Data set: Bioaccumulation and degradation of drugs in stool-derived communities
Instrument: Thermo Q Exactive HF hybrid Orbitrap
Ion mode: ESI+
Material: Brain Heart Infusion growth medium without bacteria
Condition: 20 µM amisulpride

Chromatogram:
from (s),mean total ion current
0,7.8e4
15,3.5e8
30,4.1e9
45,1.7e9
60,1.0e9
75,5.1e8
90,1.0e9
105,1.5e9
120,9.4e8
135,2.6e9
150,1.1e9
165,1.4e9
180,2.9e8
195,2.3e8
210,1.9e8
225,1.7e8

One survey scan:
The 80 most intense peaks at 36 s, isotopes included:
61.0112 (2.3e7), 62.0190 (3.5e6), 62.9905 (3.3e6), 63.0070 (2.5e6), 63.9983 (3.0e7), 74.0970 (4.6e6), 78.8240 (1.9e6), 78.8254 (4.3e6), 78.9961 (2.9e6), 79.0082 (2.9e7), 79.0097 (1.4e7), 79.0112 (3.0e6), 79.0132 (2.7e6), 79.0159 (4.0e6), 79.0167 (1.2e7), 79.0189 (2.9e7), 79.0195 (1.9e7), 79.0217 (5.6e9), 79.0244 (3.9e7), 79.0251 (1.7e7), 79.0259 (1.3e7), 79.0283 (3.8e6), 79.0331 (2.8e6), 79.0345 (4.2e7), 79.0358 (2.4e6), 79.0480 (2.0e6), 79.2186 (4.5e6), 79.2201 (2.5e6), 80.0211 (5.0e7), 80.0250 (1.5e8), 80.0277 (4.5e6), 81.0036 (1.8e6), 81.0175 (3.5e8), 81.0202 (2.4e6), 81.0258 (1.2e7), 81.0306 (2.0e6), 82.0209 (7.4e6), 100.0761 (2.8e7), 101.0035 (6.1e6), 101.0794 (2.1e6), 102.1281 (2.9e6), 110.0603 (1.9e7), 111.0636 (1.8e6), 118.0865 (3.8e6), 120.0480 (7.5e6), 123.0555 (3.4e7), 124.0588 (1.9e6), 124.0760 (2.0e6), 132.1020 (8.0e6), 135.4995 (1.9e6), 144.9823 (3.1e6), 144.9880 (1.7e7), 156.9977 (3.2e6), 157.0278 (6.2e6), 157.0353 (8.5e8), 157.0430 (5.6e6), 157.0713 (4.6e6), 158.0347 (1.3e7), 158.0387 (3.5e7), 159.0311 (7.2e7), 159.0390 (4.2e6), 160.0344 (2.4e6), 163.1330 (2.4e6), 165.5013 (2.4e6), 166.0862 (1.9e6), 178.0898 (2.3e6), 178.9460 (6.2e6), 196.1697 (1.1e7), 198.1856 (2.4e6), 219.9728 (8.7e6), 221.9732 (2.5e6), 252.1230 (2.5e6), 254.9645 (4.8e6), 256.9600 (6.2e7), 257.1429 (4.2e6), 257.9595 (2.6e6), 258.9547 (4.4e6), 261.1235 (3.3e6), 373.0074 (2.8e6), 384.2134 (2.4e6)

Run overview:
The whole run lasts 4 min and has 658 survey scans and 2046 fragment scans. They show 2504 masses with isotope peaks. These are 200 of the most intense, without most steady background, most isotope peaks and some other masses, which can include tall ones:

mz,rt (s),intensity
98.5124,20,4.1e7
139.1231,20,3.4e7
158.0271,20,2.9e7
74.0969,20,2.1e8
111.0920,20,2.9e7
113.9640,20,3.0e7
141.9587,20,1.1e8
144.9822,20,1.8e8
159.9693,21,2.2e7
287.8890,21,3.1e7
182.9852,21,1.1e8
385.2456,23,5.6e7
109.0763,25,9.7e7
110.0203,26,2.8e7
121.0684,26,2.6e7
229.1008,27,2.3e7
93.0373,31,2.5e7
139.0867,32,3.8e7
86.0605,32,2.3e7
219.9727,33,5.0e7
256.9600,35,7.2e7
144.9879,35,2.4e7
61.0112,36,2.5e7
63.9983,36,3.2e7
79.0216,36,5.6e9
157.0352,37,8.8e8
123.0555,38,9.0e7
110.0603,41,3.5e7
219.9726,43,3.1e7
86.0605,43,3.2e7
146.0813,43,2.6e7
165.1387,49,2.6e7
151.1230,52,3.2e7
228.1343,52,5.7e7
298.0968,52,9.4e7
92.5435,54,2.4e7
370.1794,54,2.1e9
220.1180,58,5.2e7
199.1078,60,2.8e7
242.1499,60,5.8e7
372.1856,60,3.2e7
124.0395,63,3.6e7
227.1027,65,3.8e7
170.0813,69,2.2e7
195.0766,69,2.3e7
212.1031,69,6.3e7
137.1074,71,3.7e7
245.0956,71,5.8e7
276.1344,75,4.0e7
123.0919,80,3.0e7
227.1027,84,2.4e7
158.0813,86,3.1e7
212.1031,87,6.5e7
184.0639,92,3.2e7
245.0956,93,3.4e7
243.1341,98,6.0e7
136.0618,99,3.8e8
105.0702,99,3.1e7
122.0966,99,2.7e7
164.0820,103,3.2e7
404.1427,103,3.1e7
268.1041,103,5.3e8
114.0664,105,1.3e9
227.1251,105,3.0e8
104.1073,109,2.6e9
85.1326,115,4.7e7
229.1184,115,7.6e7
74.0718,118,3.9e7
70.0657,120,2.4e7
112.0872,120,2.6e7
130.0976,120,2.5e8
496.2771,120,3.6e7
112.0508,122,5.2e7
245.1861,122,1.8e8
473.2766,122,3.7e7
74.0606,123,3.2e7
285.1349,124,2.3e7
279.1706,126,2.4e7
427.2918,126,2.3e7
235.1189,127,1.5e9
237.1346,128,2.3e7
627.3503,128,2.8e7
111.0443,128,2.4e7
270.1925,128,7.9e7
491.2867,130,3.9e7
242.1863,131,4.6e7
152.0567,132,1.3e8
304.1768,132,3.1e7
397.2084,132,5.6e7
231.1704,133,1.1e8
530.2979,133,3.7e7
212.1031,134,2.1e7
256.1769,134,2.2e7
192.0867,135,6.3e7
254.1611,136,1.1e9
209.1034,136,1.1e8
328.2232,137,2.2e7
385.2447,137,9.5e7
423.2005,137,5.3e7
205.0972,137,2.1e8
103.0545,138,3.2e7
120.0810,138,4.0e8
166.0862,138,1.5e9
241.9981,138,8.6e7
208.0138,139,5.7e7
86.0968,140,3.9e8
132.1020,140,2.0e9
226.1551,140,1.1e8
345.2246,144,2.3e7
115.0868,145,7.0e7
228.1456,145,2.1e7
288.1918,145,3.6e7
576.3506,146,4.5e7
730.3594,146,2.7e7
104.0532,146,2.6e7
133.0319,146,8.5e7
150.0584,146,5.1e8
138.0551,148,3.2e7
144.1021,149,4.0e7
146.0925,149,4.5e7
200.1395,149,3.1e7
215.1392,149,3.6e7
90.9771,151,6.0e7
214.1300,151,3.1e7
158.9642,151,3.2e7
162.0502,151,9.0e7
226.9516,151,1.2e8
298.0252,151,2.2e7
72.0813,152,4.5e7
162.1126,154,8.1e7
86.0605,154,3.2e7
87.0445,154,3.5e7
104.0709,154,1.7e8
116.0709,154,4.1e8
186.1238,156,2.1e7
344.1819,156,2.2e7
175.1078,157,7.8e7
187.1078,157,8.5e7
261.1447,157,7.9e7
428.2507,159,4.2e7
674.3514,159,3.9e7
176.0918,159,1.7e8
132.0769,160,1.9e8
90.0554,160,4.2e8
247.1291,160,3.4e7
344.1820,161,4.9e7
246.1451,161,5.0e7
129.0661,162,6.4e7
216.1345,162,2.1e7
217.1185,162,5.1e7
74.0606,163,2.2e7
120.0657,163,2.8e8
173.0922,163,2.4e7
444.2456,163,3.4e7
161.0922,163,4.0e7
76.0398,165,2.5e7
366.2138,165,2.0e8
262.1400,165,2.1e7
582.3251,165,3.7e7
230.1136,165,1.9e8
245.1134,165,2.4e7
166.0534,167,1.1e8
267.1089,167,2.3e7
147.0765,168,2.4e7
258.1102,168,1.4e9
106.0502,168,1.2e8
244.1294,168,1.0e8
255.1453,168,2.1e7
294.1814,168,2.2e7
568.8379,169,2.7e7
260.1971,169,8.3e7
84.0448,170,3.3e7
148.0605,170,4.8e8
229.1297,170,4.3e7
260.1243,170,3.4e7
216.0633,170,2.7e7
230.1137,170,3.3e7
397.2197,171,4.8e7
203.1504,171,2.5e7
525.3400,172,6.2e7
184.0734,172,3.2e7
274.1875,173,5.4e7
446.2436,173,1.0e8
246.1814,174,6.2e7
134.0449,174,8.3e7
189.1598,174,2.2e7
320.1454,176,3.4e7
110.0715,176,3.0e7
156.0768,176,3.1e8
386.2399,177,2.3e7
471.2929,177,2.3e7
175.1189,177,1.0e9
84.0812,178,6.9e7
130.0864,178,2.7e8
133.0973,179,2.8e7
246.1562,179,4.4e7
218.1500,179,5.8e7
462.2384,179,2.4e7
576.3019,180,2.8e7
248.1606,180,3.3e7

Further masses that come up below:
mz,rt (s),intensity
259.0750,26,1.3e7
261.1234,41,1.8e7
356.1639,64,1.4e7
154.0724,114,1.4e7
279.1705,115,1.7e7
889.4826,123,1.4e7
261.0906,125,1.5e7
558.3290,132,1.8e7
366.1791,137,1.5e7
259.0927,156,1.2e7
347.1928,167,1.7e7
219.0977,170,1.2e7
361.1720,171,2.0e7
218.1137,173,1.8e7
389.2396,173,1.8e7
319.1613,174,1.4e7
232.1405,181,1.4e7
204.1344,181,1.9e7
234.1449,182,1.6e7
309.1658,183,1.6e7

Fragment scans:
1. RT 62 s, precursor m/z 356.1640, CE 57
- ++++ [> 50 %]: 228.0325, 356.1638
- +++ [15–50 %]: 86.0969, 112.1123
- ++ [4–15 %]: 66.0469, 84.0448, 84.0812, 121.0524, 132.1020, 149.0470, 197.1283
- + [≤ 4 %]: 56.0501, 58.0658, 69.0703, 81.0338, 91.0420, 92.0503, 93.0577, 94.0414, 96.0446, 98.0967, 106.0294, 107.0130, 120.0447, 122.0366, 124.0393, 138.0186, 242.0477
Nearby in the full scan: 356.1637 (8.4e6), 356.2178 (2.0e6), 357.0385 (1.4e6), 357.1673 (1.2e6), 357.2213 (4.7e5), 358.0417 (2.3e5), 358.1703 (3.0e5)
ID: Tentatively CCN1CCCC1CNC(=O)c1cc(NS(C)(=O)=O)ccc1OC or a related isomer (C16H25N3O4S, [M+H]+).
Assigned peaks:
84.0448 C4H6NO+
84.0812 C5H10N+
86.0969 C5H12N+
112.1123 C7H14N+
120.0447 C7H6NO+
121.0524 C7H7NO+•
132.1020 C6H14NO2+
197.1283 C10H17N2O2+
228.0325 C9H10NO4S+
356.1638 precursor

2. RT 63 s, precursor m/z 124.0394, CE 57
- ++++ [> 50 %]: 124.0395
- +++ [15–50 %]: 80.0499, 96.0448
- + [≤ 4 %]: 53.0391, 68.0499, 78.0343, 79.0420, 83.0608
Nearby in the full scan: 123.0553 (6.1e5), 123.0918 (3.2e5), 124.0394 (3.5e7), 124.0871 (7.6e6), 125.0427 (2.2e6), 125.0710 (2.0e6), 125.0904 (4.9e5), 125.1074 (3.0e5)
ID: nicotinic acid, C6H5NO2, [M+H]+, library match (level 2). SMILES O=C(O)c1cccnc1 The isomer Isonicotinic acid (O=C(O)c1ccncc1) fits about as well. Compound class: Organoheterocyclic compounds / Pyridines and derivatives.
Assigned peaks:
53.0391 C4H5+ loss of C2HNO2
68.0499 C4H6N+ loss of C2O2
78.0343 C5H4N+ loss of CH2O2
80.0499 C5H6N+ loss of CO2
96.0448 C5H6NO+ loss of CO
124.0395 precursor

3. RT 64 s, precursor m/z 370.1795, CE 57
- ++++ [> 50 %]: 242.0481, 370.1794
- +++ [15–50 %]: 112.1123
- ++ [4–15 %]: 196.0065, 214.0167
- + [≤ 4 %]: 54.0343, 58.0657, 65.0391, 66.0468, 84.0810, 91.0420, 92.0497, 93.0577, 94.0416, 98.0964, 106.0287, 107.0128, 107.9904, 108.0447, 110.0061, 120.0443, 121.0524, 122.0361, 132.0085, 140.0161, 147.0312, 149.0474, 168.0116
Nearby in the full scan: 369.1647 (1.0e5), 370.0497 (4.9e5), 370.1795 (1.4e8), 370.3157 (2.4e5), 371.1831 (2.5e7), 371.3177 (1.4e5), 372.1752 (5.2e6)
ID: [M+H]+, C17H27N3O4S, c1c(C(=O)NCC2CCCN2CC)c(OC)cc(N)c1S(=O)(=O)CC, Amisulpride [level 2].
Assigned peaks:
58.0657 C3H8N+
84.0810 C5H10N+
98.0964 C6H12N+ from *C1CCCN1CC
112.1123 C7H14N+ from *CC1CCCN1CC
168.0116 C7H6NO2S+
196.0065 C8H6NO3S+
214.0167 C8H8NO4S+
242.0481 C10H12NO4S+ from *C(=O)c1cc(S(=O)(=O)CC)c(N)cc1OC
370.1794 precursor

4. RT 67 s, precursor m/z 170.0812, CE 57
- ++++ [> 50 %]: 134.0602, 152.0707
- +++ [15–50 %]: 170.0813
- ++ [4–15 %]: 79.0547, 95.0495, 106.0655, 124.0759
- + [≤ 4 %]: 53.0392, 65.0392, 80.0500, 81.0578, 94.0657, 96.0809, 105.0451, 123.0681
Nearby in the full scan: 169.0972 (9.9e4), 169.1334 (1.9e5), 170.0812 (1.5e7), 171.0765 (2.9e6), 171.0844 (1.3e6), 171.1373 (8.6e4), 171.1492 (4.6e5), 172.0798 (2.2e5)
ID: C8H11NO3, seen as [M+H]+. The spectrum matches pyridoxine, C(O)c1cnc(C)c(O)c1CO (MSI level 2).
Assigned peaks:
79.0547 C6H7+ loss of C2H5NO3
80.0500 C5H6N+ loss of C3H6O3
94.0657 C6H8N+ loss of C2H4O3
95.0495 C6H7O+ loss of C2H5NO2
96.0809 C6H10N+ loss of C2H2O3
106.0655 C7H8N+ loss of CH2O2 + H2O
124.0759 C7H10NO+ loss of CH2O2
134.0602 C8H8NO+ loss of 2 H2O
152.0707 C8H10NO2+ loss of H2O
170.0813 precursor

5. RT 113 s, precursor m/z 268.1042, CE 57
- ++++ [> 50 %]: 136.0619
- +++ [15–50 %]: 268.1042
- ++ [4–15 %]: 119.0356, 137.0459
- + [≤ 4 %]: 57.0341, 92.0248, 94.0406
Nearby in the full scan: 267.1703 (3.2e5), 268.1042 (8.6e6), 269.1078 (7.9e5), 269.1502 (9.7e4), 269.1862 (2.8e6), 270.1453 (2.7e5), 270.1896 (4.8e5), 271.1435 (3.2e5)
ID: [M+H]+ of Adenosine (C10H13N5O4); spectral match. Nc1ncnc2c1ncn2C1OC(CO)C(O)C1O.
Assigned peaks:
57.0341 C3H5O+
92.0248 C4H2N3+
94.0406 C4H4N3+
119.0356 C5H3N4+
136.0619 C5H6N5+ protonated adenine
137.0459 C5H5N4O+
268.1042 precursor

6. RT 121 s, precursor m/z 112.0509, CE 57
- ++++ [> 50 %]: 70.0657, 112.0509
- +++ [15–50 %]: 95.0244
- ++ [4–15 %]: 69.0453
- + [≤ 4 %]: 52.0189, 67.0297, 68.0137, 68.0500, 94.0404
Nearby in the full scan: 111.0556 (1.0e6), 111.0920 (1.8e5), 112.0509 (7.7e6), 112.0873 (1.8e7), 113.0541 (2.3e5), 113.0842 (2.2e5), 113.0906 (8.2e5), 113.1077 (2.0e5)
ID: [M+H]+ of C4H5N3O, probably Cytosine, N=c1ccnc(O)[nH]1. The spectrum may be mixed.

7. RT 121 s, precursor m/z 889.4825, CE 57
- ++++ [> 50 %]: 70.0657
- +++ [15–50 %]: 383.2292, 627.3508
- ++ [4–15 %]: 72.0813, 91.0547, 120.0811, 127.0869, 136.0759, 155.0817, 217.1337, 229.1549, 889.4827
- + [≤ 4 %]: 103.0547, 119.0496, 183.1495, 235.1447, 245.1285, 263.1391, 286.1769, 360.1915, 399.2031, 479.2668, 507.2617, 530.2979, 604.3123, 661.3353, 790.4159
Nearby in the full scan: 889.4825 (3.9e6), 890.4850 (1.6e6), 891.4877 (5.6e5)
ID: Tentatively CCC(C)C(NC(=O)C1CCCN1C(=O)CNC(=O)C1CCCN1C(=O)C(Cc1ccccc1)NC(=O)C1CCCN1C(=O)C(Cc1ccc(O)cc1)NC(=O)C(N)C(C)C)C(=O)O or a related isomer (C46H64N8O10, [M+H]+). Likely class: Carboxylic acids and derivatives.
Chance of each structure for C46H64N8O10 [M+H]+:
CCC(C)C(NC(=O)C1CCCN1C(=O)CNC(=O)C1CCCN1C(=O)C(Cc1ccccc1)NC(=O)C1CCCN1C(=O)C(Cc1ccc(O)cc1)NC(=O)C(N)C(C)C)C(=O)O (0.23)
CCC(C)C(NC(=O)C1CCCN1C(=O)CNC(=O)C1CCCN1C(=O)C(Cc1ccccc1)NC(=O)C1CCCN1C(=O)C(NC(=O)C(N)Cc1ccc(O)cc1)C(C)C)C(=O)O (in silico) (0.03)
none of these (0.74)
Assigned peaks:
70.0657 C4H8N+
72.0813 C4H10N+
91.0547 C7H7+
120.0811 C8H10N+
127.0869 C6H11N2O+
136.0759 C8H10NO+
155.0817 C7H11N2O2+
217.1337 C13H17N2O+
229.1549 C11H21N2O3+
627.3508 C32H47N6O7+
889.4827 precursor

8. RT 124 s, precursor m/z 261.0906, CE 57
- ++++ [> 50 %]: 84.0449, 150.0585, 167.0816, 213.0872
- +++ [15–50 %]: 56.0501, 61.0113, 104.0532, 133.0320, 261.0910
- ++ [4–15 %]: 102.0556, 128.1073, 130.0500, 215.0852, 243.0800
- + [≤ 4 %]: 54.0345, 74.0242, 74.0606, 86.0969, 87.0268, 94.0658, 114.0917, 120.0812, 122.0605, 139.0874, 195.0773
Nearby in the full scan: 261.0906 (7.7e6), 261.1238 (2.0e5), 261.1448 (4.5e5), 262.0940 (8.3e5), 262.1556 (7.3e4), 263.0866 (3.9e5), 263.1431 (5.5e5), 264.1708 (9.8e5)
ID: Tentative: PyroGlu-Met (C10H16N2O4S, [M+H]+), C(=O)(O)C(CCSC)NC(=O)C1CCC(=O)N1, or a close isomer. Belongs to Organic acids and derivatives > Carboxylic acids and derivatives.
Assigned peaks:
84.0449 C4H6NO+
86.0969 C5H12N+
94.0658 C6H8N+
102.0556 C4H8NO2+
104.0532 C4H10NS+
120.0812 C8H10N+
122.0605 C7H8NO+
130.0500 C5H8NO3+
133.0320 C5H9O2S+
139.0874 C7H11N2O+
150.0585 C5H12NO2S+
167.0816 C8H11N2O2+ loss of C2H6O2S
195.0773 C9H11N2O3+
213.0872 C9H13N2O4+ loss of CH4S
215.0852 C9H15N2O2S+ loss of CH2O2
243.0800 C10H15N2O3S+ loss of H2O
261.0910 precursor

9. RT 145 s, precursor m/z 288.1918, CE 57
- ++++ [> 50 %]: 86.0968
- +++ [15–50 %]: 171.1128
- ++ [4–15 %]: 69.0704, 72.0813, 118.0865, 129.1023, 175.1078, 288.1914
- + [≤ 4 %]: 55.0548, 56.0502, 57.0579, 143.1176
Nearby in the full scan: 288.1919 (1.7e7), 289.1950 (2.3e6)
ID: Tentatively Ile-Gly-Val, CCC(C)C(N)C(=O)NCC(=O)NC(C(=O)O)C(C)C or a related isomer (C13H25N3O4, [M+H]+). Likely class: Polypeptides.
Assigned peaks:
69.0704 C5H9+
72.0813 C4H10N+
86.0968 C5H12N+
118.0865 C5H12NO2+
129.1023 C6H13N2O+
171.1128 C8H15N2O2+
175.1078 C7H15N2O3+
288.1914 precursor

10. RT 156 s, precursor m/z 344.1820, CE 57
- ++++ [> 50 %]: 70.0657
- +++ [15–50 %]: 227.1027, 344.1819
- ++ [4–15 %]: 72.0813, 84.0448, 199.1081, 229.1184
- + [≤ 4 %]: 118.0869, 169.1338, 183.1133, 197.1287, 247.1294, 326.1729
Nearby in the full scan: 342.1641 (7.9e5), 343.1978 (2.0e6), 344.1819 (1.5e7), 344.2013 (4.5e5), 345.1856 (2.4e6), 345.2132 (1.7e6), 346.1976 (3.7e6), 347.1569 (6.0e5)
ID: Likely Pro-Glu-Val, CC(C)C(NC(=O)C(CCC(=O)O)NC(=O)C1CCCN1)C(=O)O or a close isomer (C15H25N3O6, [M+H]+). Likely class: Carboxylic acids and derivatives.
Assigned peaks:
70.0657 C4H8N+
72.0813 C4H10N+
84.0448 C4H6NO+
199.1081 C9H15N2O3+
227.1027 C10H15N2O4+
229.1184 C10H17N2O4+
344.1819 precursor

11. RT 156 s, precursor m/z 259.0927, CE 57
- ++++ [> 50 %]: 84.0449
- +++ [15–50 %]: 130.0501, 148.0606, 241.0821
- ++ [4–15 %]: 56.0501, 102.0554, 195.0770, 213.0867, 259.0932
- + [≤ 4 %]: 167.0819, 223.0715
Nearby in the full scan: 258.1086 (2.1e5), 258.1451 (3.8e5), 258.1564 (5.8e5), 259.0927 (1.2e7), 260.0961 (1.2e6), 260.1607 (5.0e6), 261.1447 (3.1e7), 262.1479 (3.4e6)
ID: Tentatively Glu-glu, NC(CCC(=O)O)C(=O)NC(CCC(=O)O)C(=O)O or a related isomer (C10H16N2O7, [M+H-H2O]+).
Assigned peaks:
56.0501 C3H6N+
84.0449 C4H6NO+
102.0554 C4H8NO2+
130.0501 C5H8NO3+
148.0606 C5H10NO4+
195.0770 C9H11N2O3+ loss of CH2O2 + H2O
213.0867 C9H13N2O4+ loss of CH2O2
241.0821 C10H13N2O5+ loss of H2O
259.0932 precursor

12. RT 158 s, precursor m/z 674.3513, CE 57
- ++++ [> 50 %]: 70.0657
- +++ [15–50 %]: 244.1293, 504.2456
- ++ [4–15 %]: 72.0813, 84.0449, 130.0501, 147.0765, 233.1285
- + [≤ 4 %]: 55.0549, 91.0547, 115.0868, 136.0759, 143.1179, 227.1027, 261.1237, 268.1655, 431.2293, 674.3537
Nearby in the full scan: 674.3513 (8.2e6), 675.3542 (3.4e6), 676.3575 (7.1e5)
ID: Tentatively CC(N)C(=O)NC(C(=O)N1CCCC1C(=O)NC(Cc1ccc(O)cc1)C(=O)N1CCCC1C(=O)NC(CCC(N)=O)C(=O)O)C(C)C or a related isomer (C32H47N7O9, [M+H]+). Likely class: Carboxylic acids and derivatives.
Assigned peaks:
70.0657 C4H8N+
72.0813 C4H10N+
84.0449 C4H6NO+
130.0501 C5H8NO3+
147.0765 C5H11N2O3+
233.1285 C13H17N2O2+
244.1293 C10H18N3O4+
504.2456 C24H34N5O7+
674.3537 precursor

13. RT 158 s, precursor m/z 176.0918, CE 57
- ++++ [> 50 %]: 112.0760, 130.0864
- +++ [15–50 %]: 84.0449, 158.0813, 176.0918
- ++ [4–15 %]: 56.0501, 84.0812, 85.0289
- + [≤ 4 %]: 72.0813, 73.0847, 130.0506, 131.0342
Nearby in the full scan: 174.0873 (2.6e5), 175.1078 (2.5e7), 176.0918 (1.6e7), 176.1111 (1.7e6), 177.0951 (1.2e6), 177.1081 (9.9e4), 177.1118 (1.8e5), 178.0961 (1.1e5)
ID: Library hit: CCNC(CCC(=O)O)C(=O)O; C7H13NO4; [M+H]+.
Assigned peaks:
84.0449 C4H6NO+ loss of C3H8O3
84.0812 C5H10N+ loss of C2H4O4
85.0289 C4H5O2+ loss of C3H9NO2
112.0760 C6H10NO+ loss of CH2O2 + H2O
130.0506 C5H8NO3+ loss of C2H6O
130.0864 C6H12NO2+ loss of CH2O2
131.0342 C5H7O4+ loss of C2H7N
158.0813 C7H12NO3+ loss of H2O
176.0918 precursor

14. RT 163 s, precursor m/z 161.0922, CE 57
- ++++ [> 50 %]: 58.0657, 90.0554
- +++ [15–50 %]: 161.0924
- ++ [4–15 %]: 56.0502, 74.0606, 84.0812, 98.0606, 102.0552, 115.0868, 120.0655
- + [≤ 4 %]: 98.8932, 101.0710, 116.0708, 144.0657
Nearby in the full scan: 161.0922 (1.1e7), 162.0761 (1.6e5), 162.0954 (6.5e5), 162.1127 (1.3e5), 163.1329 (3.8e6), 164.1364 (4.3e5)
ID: Likely alanyl-L-alanine, CC(N)C(=O)NC(C)C(=O)O or a close isomer (C6H12N2O3, [M+H]+). Likely class: Carboxylic acids and derivatives.
Assigned peaks:
56.0502 C3H6N+
58.0657 C3H8N+
74.0606 C3H8NO+ loss of C3H5NO2
84.0812 C5H10N+ loss of CH3NO3
90.0554 C3H8NO2+ loss of C3H5NO
98.0606 C5H8NO+ loss of CH5NO2
102.0552 C4H8NO2+ loss of C2H5NO
115.0868 C5H11N2O+ loss of CH2O2
120.0655 C4H10NO3+ loss of C2H3N
161.0924 precursor

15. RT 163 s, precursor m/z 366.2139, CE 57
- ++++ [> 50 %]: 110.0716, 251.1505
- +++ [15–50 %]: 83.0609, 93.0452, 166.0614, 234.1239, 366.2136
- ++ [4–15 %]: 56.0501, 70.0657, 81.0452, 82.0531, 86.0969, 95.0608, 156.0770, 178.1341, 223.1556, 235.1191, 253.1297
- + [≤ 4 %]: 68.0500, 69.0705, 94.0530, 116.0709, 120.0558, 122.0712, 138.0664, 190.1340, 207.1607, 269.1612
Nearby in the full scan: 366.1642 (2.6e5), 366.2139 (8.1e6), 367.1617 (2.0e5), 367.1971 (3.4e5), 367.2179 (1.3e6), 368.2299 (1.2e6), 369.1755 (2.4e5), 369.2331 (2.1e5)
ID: Tentatively CC(C)CC(N)C(=O)NC(Cc1cnc[nH]1)C(=O)N1CCCC1C(=O)O or a related isomer (C17H27N5O4, [M+H]+).
Chance of each structure for C17H27N5O4 [M+H]+:
CC(C)CC(N)C(=O)NC(Cc1cnc[nH]1)C(=O)N1CCCC1C(=O)O (0.39)
CCC(C)C(N)C(=O)NC(Cc1cnc[nH]1)C(=O)N1CCCC1C(=O)O (0.17)
none of these (0.44)
Assigned peaks:
56.0501 C3H6N+
70.0657 C4H8N+
81.0452 C4H5N2+
83.0609 C4H7N2+
86.0969 C5H12N+
93.0452 C5H5N2+
95.0608 C5H7N2+
110.0716 C5H8N3+
156.0770 C6H10N3O2+
166.0614 C7H8N3O2+
178.1341 C10H16N3+
223.1556 C11H19N4O+
234.1239 C12H16N3O2+
235.1191 C11H15N4O2+
251.1505 C12H19N4O2+
253.1297 C11H17N4O3+
366.2136 precursor

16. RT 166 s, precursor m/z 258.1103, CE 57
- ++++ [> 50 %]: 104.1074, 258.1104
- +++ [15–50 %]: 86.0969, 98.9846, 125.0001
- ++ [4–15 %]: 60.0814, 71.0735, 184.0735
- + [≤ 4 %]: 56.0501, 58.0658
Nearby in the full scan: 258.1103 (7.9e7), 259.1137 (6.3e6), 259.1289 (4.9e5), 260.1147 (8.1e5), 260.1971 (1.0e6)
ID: Neutral formula C8H20NO6P ([M+H]+); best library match Glycero-3-phosphocholine, SMILES C[N+](C)(C)CCOP(=O)([O-])OCC(O)CO.
Assigned peaks:
56.0501 C3H6N+
58.0658 C3H8N+
60.0814 C3H10N+
86.0969 C5H12N+
98.9846 H4O4P+
104.1074 C5H14NO+
125.0001 C2H6O4P+
184.0735 C5H15NO4P+ loss of C3H6O2
258.1104 precursor

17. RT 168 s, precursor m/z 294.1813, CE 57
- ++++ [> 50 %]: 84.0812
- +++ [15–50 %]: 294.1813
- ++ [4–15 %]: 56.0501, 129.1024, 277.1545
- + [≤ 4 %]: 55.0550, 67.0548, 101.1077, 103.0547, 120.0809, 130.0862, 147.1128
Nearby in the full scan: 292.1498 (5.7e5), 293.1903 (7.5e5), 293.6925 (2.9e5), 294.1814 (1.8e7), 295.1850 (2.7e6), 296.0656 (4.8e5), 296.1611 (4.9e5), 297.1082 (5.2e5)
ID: Tentatively Lysylphenylalanine, NCCCCC(N)C(=O)NC(Cc1ccccc1)C(=O)O or a related isomer (C15H23N3O3, [M+H]+).
Assigned peaks:
56.0501 C3H6N+
84.0812 C5H10N+
129.1024 C6H13N2O+
277.1545 C15H21N2O3+ loss of NH3
294.1813 precursor

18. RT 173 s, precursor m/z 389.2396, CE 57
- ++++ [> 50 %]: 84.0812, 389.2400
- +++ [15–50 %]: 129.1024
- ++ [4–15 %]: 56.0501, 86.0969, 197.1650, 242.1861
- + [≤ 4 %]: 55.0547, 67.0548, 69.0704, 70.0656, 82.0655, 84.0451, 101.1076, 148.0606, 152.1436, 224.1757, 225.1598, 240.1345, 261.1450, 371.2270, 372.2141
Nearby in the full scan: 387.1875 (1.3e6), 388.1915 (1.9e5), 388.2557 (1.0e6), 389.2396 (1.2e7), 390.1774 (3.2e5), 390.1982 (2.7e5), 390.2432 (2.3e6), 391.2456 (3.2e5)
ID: Tentatively Lys-Ile-Glu, CCC(C)C(NC(=O)C(N)CCCCN)C(=O)NC(CCC(=O)O)C(=O)O or a related isomer (C17H32N4O6, [M+H]+).
Chance of each structure for C17H32N4O6 [M+H]+:
Lys-Ile-Glu, CCC(C)C(NC(=O)C(N)CCCCN)C(=O)NC(CCC(=O)O)C(=O)O (0.30)
Lys-Leu-Glu, CC(C)CC(NC(=O)C(N)CCCCN)C(=O)NC(CCC(=O)O)C(=O)O (0.11)
none of these (0.59)
Assigned peaks:
56.0501 C3H6N+
84.0812 C5H10N+
86.0969 C5H12N+
129.1024 C6H13N2O+
197.1650 C11H21N2O+
242.1861 C12H24N3O2+
389.2400 precursor

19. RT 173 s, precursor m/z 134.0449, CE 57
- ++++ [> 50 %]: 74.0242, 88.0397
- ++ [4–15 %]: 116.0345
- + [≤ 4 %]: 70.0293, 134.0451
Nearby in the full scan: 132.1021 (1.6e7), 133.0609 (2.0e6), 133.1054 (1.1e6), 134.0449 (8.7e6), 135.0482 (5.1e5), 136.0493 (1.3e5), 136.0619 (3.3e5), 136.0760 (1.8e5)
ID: C4H7NO4, seen as [M+H]+; assigned to Aspartic acid, NC(CC(=O)O)C(=O)O. Likely class: Carboxylic acids and derivatives.
Chance of each structure for C4H7NO4 [M+H]+:
Aspartic acid, NC(CC(=O)O)C(=O)O (0.97)
none of these (0.03)
Assigned peaks:
74.0242 C2H4NO2+ loss of C2H4O2
88.0397 C3H6NO2+ loss of CH2O2
116.0345 C4H6NO3+ loss of H2O
134.0451 precursor

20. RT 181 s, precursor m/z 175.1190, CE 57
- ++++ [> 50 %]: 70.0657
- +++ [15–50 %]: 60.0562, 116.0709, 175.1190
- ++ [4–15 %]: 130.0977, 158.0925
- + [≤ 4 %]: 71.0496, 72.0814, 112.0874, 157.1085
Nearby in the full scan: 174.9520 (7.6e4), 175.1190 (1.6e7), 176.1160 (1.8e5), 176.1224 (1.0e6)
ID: Neutral formula C6H14N4O2 ([M+H]+); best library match Arginine, SMILES N=C(N)NCCCC(N)C(=O)O.
Assigned peaks:
70.0657 C4H8N+
71.0496 C4H7O+
72.0814 C4H10N+
112.0874 C5H10N3+ loss of CH5NO2
116.0709 C5H10NO2+ from *CCCC(N)C(=O)O
130.0977 C5H12N3O+ loss of CH3NO
158.0925 C6H12N3O2+ loss of NH3
175.1190 precursor

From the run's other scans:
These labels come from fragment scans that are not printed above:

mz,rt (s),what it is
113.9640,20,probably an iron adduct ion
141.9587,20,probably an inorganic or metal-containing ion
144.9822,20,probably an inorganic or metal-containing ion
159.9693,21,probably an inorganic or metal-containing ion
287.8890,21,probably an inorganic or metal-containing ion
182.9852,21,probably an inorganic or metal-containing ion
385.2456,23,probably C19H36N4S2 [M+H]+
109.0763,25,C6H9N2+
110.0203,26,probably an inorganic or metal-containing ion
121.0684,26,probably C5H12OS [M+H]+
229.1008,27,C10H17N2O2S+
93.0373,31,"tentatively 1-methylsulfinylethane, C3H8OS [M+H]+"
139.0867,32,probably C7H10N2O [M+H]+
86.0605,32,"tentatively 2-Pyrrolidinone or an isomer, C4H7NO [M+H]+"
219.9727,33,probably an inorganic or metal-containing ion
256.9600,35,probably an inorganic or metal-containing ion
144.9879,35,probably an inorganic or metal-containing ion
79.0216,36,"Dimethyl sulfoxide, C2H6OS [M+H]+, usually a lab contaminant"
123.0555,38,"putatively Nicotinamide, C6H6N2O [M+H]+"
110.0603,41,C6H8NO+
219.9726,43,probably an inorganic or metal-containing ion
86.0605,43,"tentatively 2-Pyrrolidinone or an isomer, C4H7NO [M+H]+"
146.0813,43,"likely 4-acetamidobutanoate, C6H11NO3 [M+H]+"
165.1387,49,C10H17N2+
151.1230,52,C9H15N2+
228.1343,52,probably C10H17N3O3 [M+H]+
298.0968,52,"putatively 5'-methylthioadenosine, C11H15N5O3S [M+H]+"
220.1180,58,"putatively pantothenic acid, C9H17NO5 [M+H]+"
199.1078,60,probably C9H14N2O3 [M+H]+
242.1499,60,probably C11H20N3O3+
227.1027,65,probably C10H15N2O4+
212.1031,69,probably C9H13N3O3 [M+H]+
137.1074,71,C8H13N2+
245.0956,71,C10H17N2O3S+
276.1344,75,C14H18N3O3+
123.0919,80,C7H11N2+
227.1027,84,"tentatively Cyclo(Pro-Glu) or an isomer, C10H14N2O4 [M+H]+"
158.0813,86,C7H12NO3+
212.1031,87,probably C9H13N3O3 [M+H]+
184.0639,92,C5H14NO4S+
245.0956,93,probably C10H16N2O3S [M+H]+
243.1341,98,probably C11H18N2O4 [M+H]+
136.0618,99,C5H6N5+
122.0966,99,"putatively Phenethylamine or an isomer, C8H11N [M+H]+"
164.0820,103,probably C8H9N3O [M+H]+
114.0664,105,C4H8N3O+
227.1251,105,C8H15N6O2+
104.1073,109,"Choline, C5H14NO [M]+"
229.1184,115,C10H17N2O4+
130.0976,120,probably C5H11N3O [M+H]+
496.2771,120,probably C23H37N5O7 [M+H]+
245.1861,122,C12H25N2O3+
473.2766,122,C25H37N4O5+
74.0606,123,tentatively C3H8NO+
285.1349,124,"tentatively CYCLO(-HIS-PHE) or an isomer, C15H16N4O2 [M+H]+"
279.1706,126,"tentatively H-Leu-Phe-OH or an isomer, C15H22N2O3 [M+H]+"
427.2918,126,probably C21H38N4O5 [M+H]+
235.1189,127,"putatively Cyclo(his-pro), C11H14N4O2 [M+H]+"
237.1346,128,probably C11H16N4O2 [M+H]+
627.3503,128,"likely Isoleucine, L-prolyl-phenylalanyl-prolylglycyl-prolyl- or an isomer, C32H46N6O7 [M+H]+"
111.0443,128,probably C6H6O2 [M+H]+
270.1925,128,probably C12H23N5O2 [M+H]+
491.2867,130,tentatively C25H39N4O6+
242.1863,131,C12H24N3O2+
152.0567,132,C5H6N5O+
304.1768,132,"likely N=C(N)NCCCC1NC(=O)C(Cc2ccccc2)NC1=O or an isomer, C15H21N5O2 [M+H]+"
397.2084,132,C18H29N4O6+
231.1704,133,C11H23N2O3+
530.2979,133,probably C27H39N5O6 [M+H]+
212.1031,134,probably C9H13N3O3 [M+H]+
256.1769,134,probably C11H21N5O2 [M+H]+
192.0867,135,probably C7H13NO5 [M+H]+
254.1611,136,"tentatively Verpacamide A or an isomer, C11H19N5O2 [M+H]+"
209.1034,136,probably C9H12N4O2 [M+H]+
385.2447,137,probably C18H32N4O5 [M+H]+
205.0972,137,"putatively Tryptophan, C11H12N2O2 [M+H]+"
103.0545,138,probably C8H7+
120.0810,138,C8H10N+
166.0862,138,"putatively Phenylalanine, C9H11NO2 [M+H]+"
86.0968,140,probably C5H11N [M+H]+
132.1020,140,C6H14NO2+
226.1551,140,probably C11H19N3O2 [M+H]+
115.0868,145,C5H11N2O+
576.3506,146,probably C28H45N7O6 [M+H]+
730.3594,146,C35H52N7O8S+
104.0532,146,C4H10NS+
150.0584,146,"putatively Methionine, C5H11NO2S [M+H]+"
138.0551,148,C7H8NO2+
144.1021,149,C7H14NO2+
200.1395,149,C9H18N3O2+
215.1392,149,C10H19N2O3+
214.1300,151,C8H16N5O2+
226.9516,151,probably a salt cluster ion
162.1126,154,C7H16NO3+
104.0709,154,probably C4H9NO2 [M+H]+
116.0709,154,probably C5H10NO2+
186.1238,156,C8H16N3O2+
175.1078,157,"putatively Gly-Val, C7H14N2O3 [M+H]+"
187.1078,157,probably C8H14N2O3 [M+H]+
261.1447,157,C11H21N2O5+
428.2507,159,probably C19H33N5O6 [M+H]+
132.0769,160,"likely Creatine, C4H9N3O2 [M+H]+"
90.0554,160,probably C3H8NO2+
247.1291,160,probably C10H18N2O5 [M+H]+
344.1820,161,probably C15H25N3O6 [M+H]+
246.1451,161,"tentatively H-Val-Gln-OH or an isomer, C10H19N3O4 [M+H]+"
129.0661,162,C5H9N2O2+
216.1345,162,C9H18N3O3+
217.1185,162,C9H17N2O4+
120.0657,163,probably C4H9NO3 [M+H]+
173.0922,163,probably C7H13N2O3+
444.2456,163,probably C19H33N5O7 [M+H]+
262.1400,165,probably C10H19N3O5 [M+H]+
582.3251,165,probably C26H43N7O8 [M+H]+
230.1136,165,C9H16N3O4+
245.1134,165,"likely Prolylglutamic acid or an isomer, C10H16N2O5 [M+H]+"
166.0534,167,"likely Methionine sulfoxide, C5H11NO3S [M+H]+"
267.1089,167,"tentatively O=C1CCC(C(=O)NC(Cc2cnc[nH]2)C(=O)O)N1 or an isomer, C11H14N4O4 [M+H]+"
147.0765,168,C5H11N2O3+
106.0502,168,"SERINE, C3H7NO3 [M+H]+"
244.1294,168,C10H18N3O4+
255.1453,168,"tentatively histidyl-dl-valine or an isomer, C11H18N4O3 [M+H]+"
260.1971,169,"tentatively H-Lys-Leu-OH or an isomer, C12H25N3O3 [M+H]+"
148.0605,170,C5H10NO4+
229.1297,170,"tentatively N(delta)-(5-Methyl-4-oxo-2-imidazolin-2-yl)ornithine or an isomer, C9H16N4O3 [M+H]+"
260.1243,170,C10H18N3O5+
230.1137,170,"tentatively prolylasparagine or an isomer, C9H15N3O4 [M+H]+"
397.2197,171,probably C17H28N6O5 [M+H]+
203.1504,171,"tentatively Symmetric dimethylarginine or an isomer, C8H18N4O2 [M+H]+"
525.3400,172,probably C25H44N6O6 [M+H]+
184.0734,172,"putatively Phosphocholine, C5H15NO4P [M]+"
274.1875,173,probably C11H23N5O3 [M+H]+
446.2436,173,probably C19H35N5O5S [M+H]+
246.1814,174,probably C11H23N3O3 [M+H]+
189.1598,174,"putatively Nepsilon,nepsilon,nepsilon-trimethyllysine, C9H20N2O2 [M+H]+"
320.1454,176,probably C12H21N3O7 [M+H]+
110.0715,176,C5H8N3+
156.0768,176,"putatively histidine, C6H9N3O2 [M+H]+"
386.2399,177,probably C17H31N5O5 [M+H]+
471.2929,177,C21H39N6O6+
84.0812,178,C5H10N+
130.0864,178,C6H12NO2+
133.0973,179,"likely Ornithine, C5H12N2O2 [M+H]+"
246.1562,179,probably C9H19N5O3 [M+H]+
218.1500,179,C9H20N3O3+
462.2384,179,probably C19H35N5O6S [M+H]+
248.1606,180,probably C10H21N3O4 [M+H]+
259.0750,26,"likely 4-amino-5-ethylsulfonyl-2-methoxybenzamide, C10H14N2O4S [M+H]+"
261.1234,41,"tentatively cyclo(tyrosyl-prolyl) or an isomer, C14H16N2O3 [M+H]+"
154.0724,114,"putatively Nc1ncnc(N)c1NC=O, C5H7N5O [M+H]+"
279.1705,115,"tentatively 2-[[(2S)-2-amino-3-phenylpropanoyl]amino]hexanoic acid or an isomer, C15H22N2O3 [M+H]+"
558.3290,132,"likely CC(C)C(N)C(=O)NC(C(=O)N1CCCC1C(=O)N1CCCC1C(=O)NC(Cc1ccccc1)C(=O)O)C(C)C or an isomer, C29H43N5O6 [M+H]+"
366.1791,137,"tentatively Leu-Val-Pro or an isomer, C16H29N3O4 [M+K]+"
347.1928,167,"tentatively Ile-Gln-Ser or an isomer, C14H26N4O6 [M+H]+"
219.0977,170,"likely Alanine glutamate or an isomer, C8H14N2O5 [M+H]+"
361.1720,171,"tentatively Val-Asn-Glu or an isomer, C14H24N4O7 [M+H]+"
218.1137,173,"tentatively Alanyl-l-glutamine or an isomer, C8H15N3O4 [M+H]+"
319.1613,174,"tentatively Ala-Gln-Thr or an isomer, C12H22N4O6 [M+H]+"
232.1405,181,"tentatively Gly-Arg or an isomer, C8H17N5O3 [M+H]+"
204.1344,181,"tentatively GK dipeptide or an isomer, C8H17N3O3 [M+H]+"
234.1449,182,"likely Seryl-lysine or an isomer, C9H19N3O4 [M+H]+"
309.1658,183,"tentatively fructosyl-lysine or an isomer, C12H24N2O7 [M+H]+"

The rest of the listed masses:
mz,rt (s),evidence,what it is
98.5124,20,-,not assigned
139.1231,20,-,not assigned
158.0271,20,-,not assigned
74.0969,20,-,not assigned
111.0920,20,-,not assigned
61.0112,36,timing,"probably [M+H-H2O]+ of the molecule that gives 79.0216 (Dimethyl sulfoxide), usually a lab contaminant"
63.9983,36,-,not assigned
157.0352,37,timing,"probably [2M+H]+ of the molecule that gives 79.0216 (Dimethyl sulfoxide), usually a lab contaminant"
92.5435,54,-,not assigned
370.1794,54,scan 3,"putatively Amisulpride, C17H27N3O4S [M+H]+"
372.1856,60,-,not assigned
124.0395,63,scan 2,"putatively nicotinic acid or an isomer, C6H5NO2 [M+H]+"
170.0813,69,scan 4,"putatively pyridoxine, C8H11NO3 [M+H]+"
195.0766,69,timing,probably [M+H-NH3]+ of the molecule that gives 212.1031 (C9H13N3O3)
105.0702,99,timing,probably [M+H-NH3]+ of the molecule that gives 122.0966 (putatively Phenethylamine or an isomer)
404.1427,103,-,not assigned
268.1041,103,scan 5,"putatively Adenosine, C10H13N5O4 [M+H]+"
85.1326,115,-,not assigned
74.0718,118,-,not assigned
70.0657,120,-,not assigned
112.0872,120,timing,probably [M+H-H2O]+ of the molecule that gives 130.0976 (C5H11N3O)
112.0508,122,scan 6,"likely Cytosine, C4H5N3O [M+H]+ (the spectrum may be mixed)"
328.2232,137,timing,probably [M+H]+ of the molecule that gives 366.1791 (tentatively Leu-Val-Pro or an isomer)
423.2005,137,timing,probably [M+K]+ of the molecule that gives 385.2447 (C18H32N4O5)
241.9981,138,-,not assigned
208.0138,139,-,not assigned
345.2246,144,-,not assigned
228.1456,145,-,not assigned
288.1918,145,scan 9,"tentatively Ile-Gly-Val or an isomer, C13H25N3O4 [M+H]+"
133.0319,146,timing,probably [M+H-NH3]+ of the molecule that gives 150.0584 (putatively Methionine)
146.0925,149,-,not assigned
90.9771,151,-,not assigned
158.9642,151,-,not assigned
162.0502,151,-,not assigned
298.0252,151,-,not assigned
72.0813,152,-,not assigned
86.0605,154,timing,probably [M+H-H2O]+ of the molecule that gives 104.0709 (C4H9NO2)
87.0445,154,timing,probably [M+H-NH3]+ of the molecule that gives 104.0709 (C4H9NO2)
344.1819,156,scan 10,"likely Pro-Glu-Val or an isomer, C15H25N3O6 [M+H]+"
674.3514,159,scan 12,"tentatively CC(N)C(=O)NC(C(=O)N1CCCC1C(=O)NC(Cc1ccc(O)cc1)C(=O)N1CCCC1C(=O)NC(CCC(N)=O)C(=O)O)C(C)C or an isomer, C32H47N7O9 [M+H]+"
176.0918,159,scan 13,"putatively CCNC(CCC(=O)O)C(=O)O, C7H13NO4 [M+H]+"
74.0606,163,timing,probably an in-source fragment of the molecule that gives 161.0922 (likely alanyl-L-alanine or an isomer)
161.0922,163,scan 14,"likely alanyl-L-alanine or an isomer, C6H12N2O3 [M+H]+"
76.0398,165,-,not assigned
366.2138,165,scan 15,"tentatively CC(C)CC(N)C(=O)NC(Cc1cnc[nH]1)C(=O)N1CCCC1C(=O)O or an isomer, C17H27N5O4 [M+H]+"
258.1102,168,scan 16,"putatively Glycero-3-phosphocholine, C8H20NO6P [M+H]+"
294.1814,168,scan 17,"tentatively Lysylphenylalanine or an isomer, C15H23N3O3 [M+H]+"
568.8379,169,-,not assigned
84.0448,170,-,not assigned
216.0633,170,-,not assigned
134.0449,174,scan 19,"Aspartic acid, C4H7NO4 [M+H]+"
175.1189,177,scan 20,"putatively Arginine, C6H14N4O2 [M+H]+"
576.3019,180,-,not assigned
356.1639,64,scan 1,"tentatively CCN1CCCC1CNC(=O)c1cc(NS(C)(=O)=O)ccc1OC or an isomer, C16H25N3O4S [M+H]+"
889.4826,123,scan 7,"tentatively CCC(C)C(NC(=O)C1CCCN1C(=O)CNC(=O)C1CCCN1C(=O)C(Cc1ccccc1)NC(=O)C1CCCN1C(=O)C(Cc1ccc(O)cc1)NC(=O)C(N)C(C)C)C(=O)O or an isomer, C46H64N8O10 [M+H]+"
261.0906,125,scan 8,"tentatively PyroGlu-Met or an isomer, C10H16N2O4S [M+H]+"
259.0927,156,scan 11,"tentatively Glu-glu or an isomer, C10H16N2O7 [M+H-H2O]+"
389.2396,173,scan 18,"tentatively Lys-Ile-Glu or an isomer, C17H32N4O6 [M+H]+"

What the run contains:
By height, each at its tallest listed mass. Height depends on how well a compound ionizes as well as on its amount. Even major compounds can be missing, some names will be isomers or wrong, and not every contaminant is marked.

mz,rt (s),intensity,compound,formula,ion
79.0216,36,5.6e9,"Dimethyl sulfoxide, usually a lab contaminant",C2H6OS,[M+H]+
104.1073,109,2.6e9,Choline,C5H14NO,[M]+
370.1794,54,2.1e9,putatively Amisulpride,C17H27N3O4S,[M+H]+
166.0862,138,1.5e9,putatively Phenylalanine,C9H11NO2,[M+H]+
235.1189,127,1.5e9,putatively Cyclo(his-pro),C11H14N4O2,[M+H]+
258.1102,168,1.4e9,putatively Glycero-3-phosphocholine,C8H20NO6P,[M+H]+
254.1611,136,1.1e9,tentatively Verpacamide A or an isomer,C11H19N5O2,[M+H]+
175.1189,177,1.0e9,putatively Arginine,C6H14N4O2,[M+H]+
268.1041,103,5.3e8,putatively Adenosine,C10H13N5O4,[M+H]+
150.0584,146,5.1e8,putatively Methionine,C5H11NO2S,[M+H]+
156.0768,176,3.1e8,putatively histidine,C6H9N3O2,[M+H]+
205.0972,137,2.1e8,putatively Tryptophan,C11H12N2O2,[M+H]+
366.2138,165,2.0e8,tentatively CC(C)CC(N)C(=O)NC(Cc1cnc[nH]1)C(=O)N1CCCC1C(=O)O or an isomer,C17H27N5O4,[M+H]+
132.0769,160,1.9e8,likely Creatine,C4H9N3O2,[M+H]+
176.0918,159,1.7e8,putatively CCNC(CCC(=O)O)C(=O)O,C7H13NO4,[M+H]+
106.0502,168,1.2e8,SERINE,C3H7NO3,[M+H]+
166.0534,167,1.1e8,likely Methionine sulfoxide,C5H11NO3S,[M+H]+
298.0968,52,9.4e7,putatively 5'-methylthioadenosine,C11H15N5O3S,[M+H]+
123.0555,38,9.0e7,putatively Nicotinamide,C6H6N2O,[M+H]+
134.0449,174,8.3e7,Aspartic acid,C4H7NO4,[M+H]+
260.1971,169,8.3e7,tentatively H-Lys-Leu-OH or an isomer,C12H25N3O3,[M+H]+
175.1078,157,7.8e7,putatively Gly-Val,C7H14N2O3,[M+H]+
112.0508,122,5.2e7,likely Cytosine (the spectrum may be mixed),C4H5N3O,[M+H]+
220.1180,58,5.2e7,putatively pantothenic acid,C9H17NO5,[M+H]+
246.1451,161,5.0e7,tentatively H-Val-Gln-OH or an isomer,C10H19N3O4,[M+H]+
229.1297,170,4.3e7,tentatively N(delta)-(5-Methyl-4-oxo-2-imidazolin-2-yl)ornithine or an isomer,C9H16N4O3,[M+H]+
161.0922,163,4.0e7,likely alanyl-L-alanine or an isomer,C6H12N2O3,[M+H]+
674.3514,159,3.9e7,tentatively CC(N)C(=O)NC(C(=O)N1CCCC1C(=O)NC(Cc1ccc(O)cc1)C(=O)N1CCCC1C(=O)NC(CCC(N)=O)C(=O)O)C(C)C or an isomer,C32H47N7O9,[M+H]+
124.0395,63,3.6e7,putatively nicotinic acid or an isomer,C6H5NO2,[M+H]+
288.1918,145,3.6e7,tentatively Ile-Gly-Val or an isomer,C13H25N3O4,[M+H]+
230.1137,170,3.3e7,tentatively prolylasparagine or an isomer,C9H15N3O4,[M+H]+
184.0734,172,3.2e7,putatively Phosphocholine,C5H15NO4P,[M]+
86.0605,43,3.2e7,tentatively 2-Pyrrolidinone or an isomer,C4H7NO,[M+H]+
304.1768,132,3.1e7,likely N=C(N)NCCCC1NC(=O)C(Cc2ccccc2)NC1=O or an isomer,C15H21N5O2,[M+H]+
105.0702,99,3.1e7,putatively Phenethylamine or an isomer,C8H11N,probably [M+H-NH3]+
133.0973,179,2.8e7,likely Ornithine,C5H12N2O2,[M+H]+
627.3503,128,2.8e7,"likely Isoleucine, L-prolyl-phenylalanyl-prolylglycyl-prolyl- or an isomer",C32H46N6O7,[M+H]+
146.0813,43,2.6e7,likely 4-acetamidobutanoate,C6H11NO3,[M+H]+
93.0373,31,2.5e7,tentatively 1-methylsulfinylethane,C3H8OS,[M+H]+
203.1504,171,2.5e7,tentatively Symmetric dimethylarginine or an isomer,C8H18N4O2,[M+H]+
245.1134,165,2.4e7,likely Prolylglutamic acid or an isomer,C10H16N2O5,[M+H]+
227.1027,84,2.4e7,tentatively Cyclo(Pro-Glu) or an isomer,C10H14N2O4,[M+H]+
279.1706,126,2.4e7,tentatively H-Leu-Phe-OH or an isomer,C15H22N2O3,[M+H]+
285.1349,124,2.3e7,tentatively CYCLO(-HIS-PHE) or an isomer,C15H16N4O2,[M+H]+
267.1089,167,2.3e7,tentatively O=C1CCC(C(=O)NC(Cc2cnc[nH]2)C(=O)O)N1 or an isomer,C11H14N4O4,[M+H]+
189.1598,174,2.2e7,"putatively Nepsilon,nepsilon,nepsilon-trimethyllysine",C9H20N2O2,[M+H]+
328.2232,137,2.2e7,tentatively Leu-Val-Pro or an isomer,C16H29N3O4,probably [M+H]+
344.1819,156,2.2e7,likely Pro-Glu-Val or an isomer,C15H25N3O6,[M+H]+
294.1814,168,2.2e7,tentatively Lysylphenylalanine or an isomer,C15H23N3O3,[M+H]+
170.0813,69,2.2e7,putatively pyridoxine,C8H11NO3,[M+H]+
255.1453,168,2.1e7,tentatively histidyl-dl-valine or an isomer,C11H18N4O3,[M+H]+
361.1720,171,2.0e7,tentatively Val-Asn-Glu or an isomer,C14H24N4O7,[M+H]+
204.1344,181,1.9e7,tentatively GK dipeptide or an isomer,C8H17N3O3,[M+H]+
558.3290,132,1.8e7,likely CC(C)C(N)C(=O)NC(C(=O)N1CCCC1C(=O)N1CCCC1C(=O)NC(Cc1ccccc1)C(=O)O)C(C)C or an isomer,C29H43N5O6,[M+H]+
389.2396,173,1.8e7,tentatively Lys-Ile-Glu or an isomer,C17H32N4O6,[M+H]+
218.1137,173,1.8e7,tentatively Alanyl-l-glutamine or an isomer,C8H15N3O4,[M+H]+
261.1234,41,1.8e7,tentatively cyclo(tyrosyl-prolyl) or an isomer,C14H16N2O3,[M+H]+
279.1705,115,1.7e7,tentatively 2-[[(2S)-2-amino-3-phenylpropanoyl]amino]hexanoic acid or an isomer,C15H22N2O3,[M+H]+
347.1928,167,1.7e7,tentatively Ile-Gln-Ser or an isomer,C14H26N4O6,[M+H]+
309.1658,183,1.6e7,tentatively fructosyl-lysine or an isomer,C12H24N2O7,[M+H]+
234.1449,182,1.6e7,likely Seryl-lysine or an isomer,C9H19N3O4,[M+H]+
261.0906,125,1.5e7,tentatively PyroGlu-Met or an isomer,C10H16N2O4S,[M+H]+
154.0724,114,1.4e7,putatively Nc1ncnc(N)c1NC=O,C5H7N5O,[M+H]+
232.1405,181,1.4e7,tentatively Gly-Arg or an isomer,C8H17N5O3,[M+H]+
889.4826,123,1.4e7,tentatively CCC(C)C(NC(=O)C1CCCN1C(=O)CNC(=O)C1CCCN1C(=O)C(Cc1ccccc1)NC(=O)C1CCCN1C(=O)C(Cc1ccc(O)cc1)NC(=O)C(N)C(C)C)C(=O)O or an isomer,C46H64N8O10,[M+H]+
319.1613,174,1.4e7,tentatively Ala-Gln-Thr or an isomer,C12H22N4O6,[M+H]+
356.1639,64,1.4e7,tentatively CCN1CCCC1CNC(=O)c1cc(NS(C)(=O)=O)ccc1OC or an isomer,C16H25N3O4S,[M+H]+
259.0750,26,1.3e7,likely 4-amino-5-ethylsulfonyl-2-methoxybenzamide,C10H14N2O4S,[M+H]+
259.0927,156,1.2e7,tentatively Glu-glu or an isomer,C10H16N2O7,[M+H-H2O]+
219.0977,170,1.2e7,likely Alanine glutamate or an isomer,C8H14N2O5,[M+H]+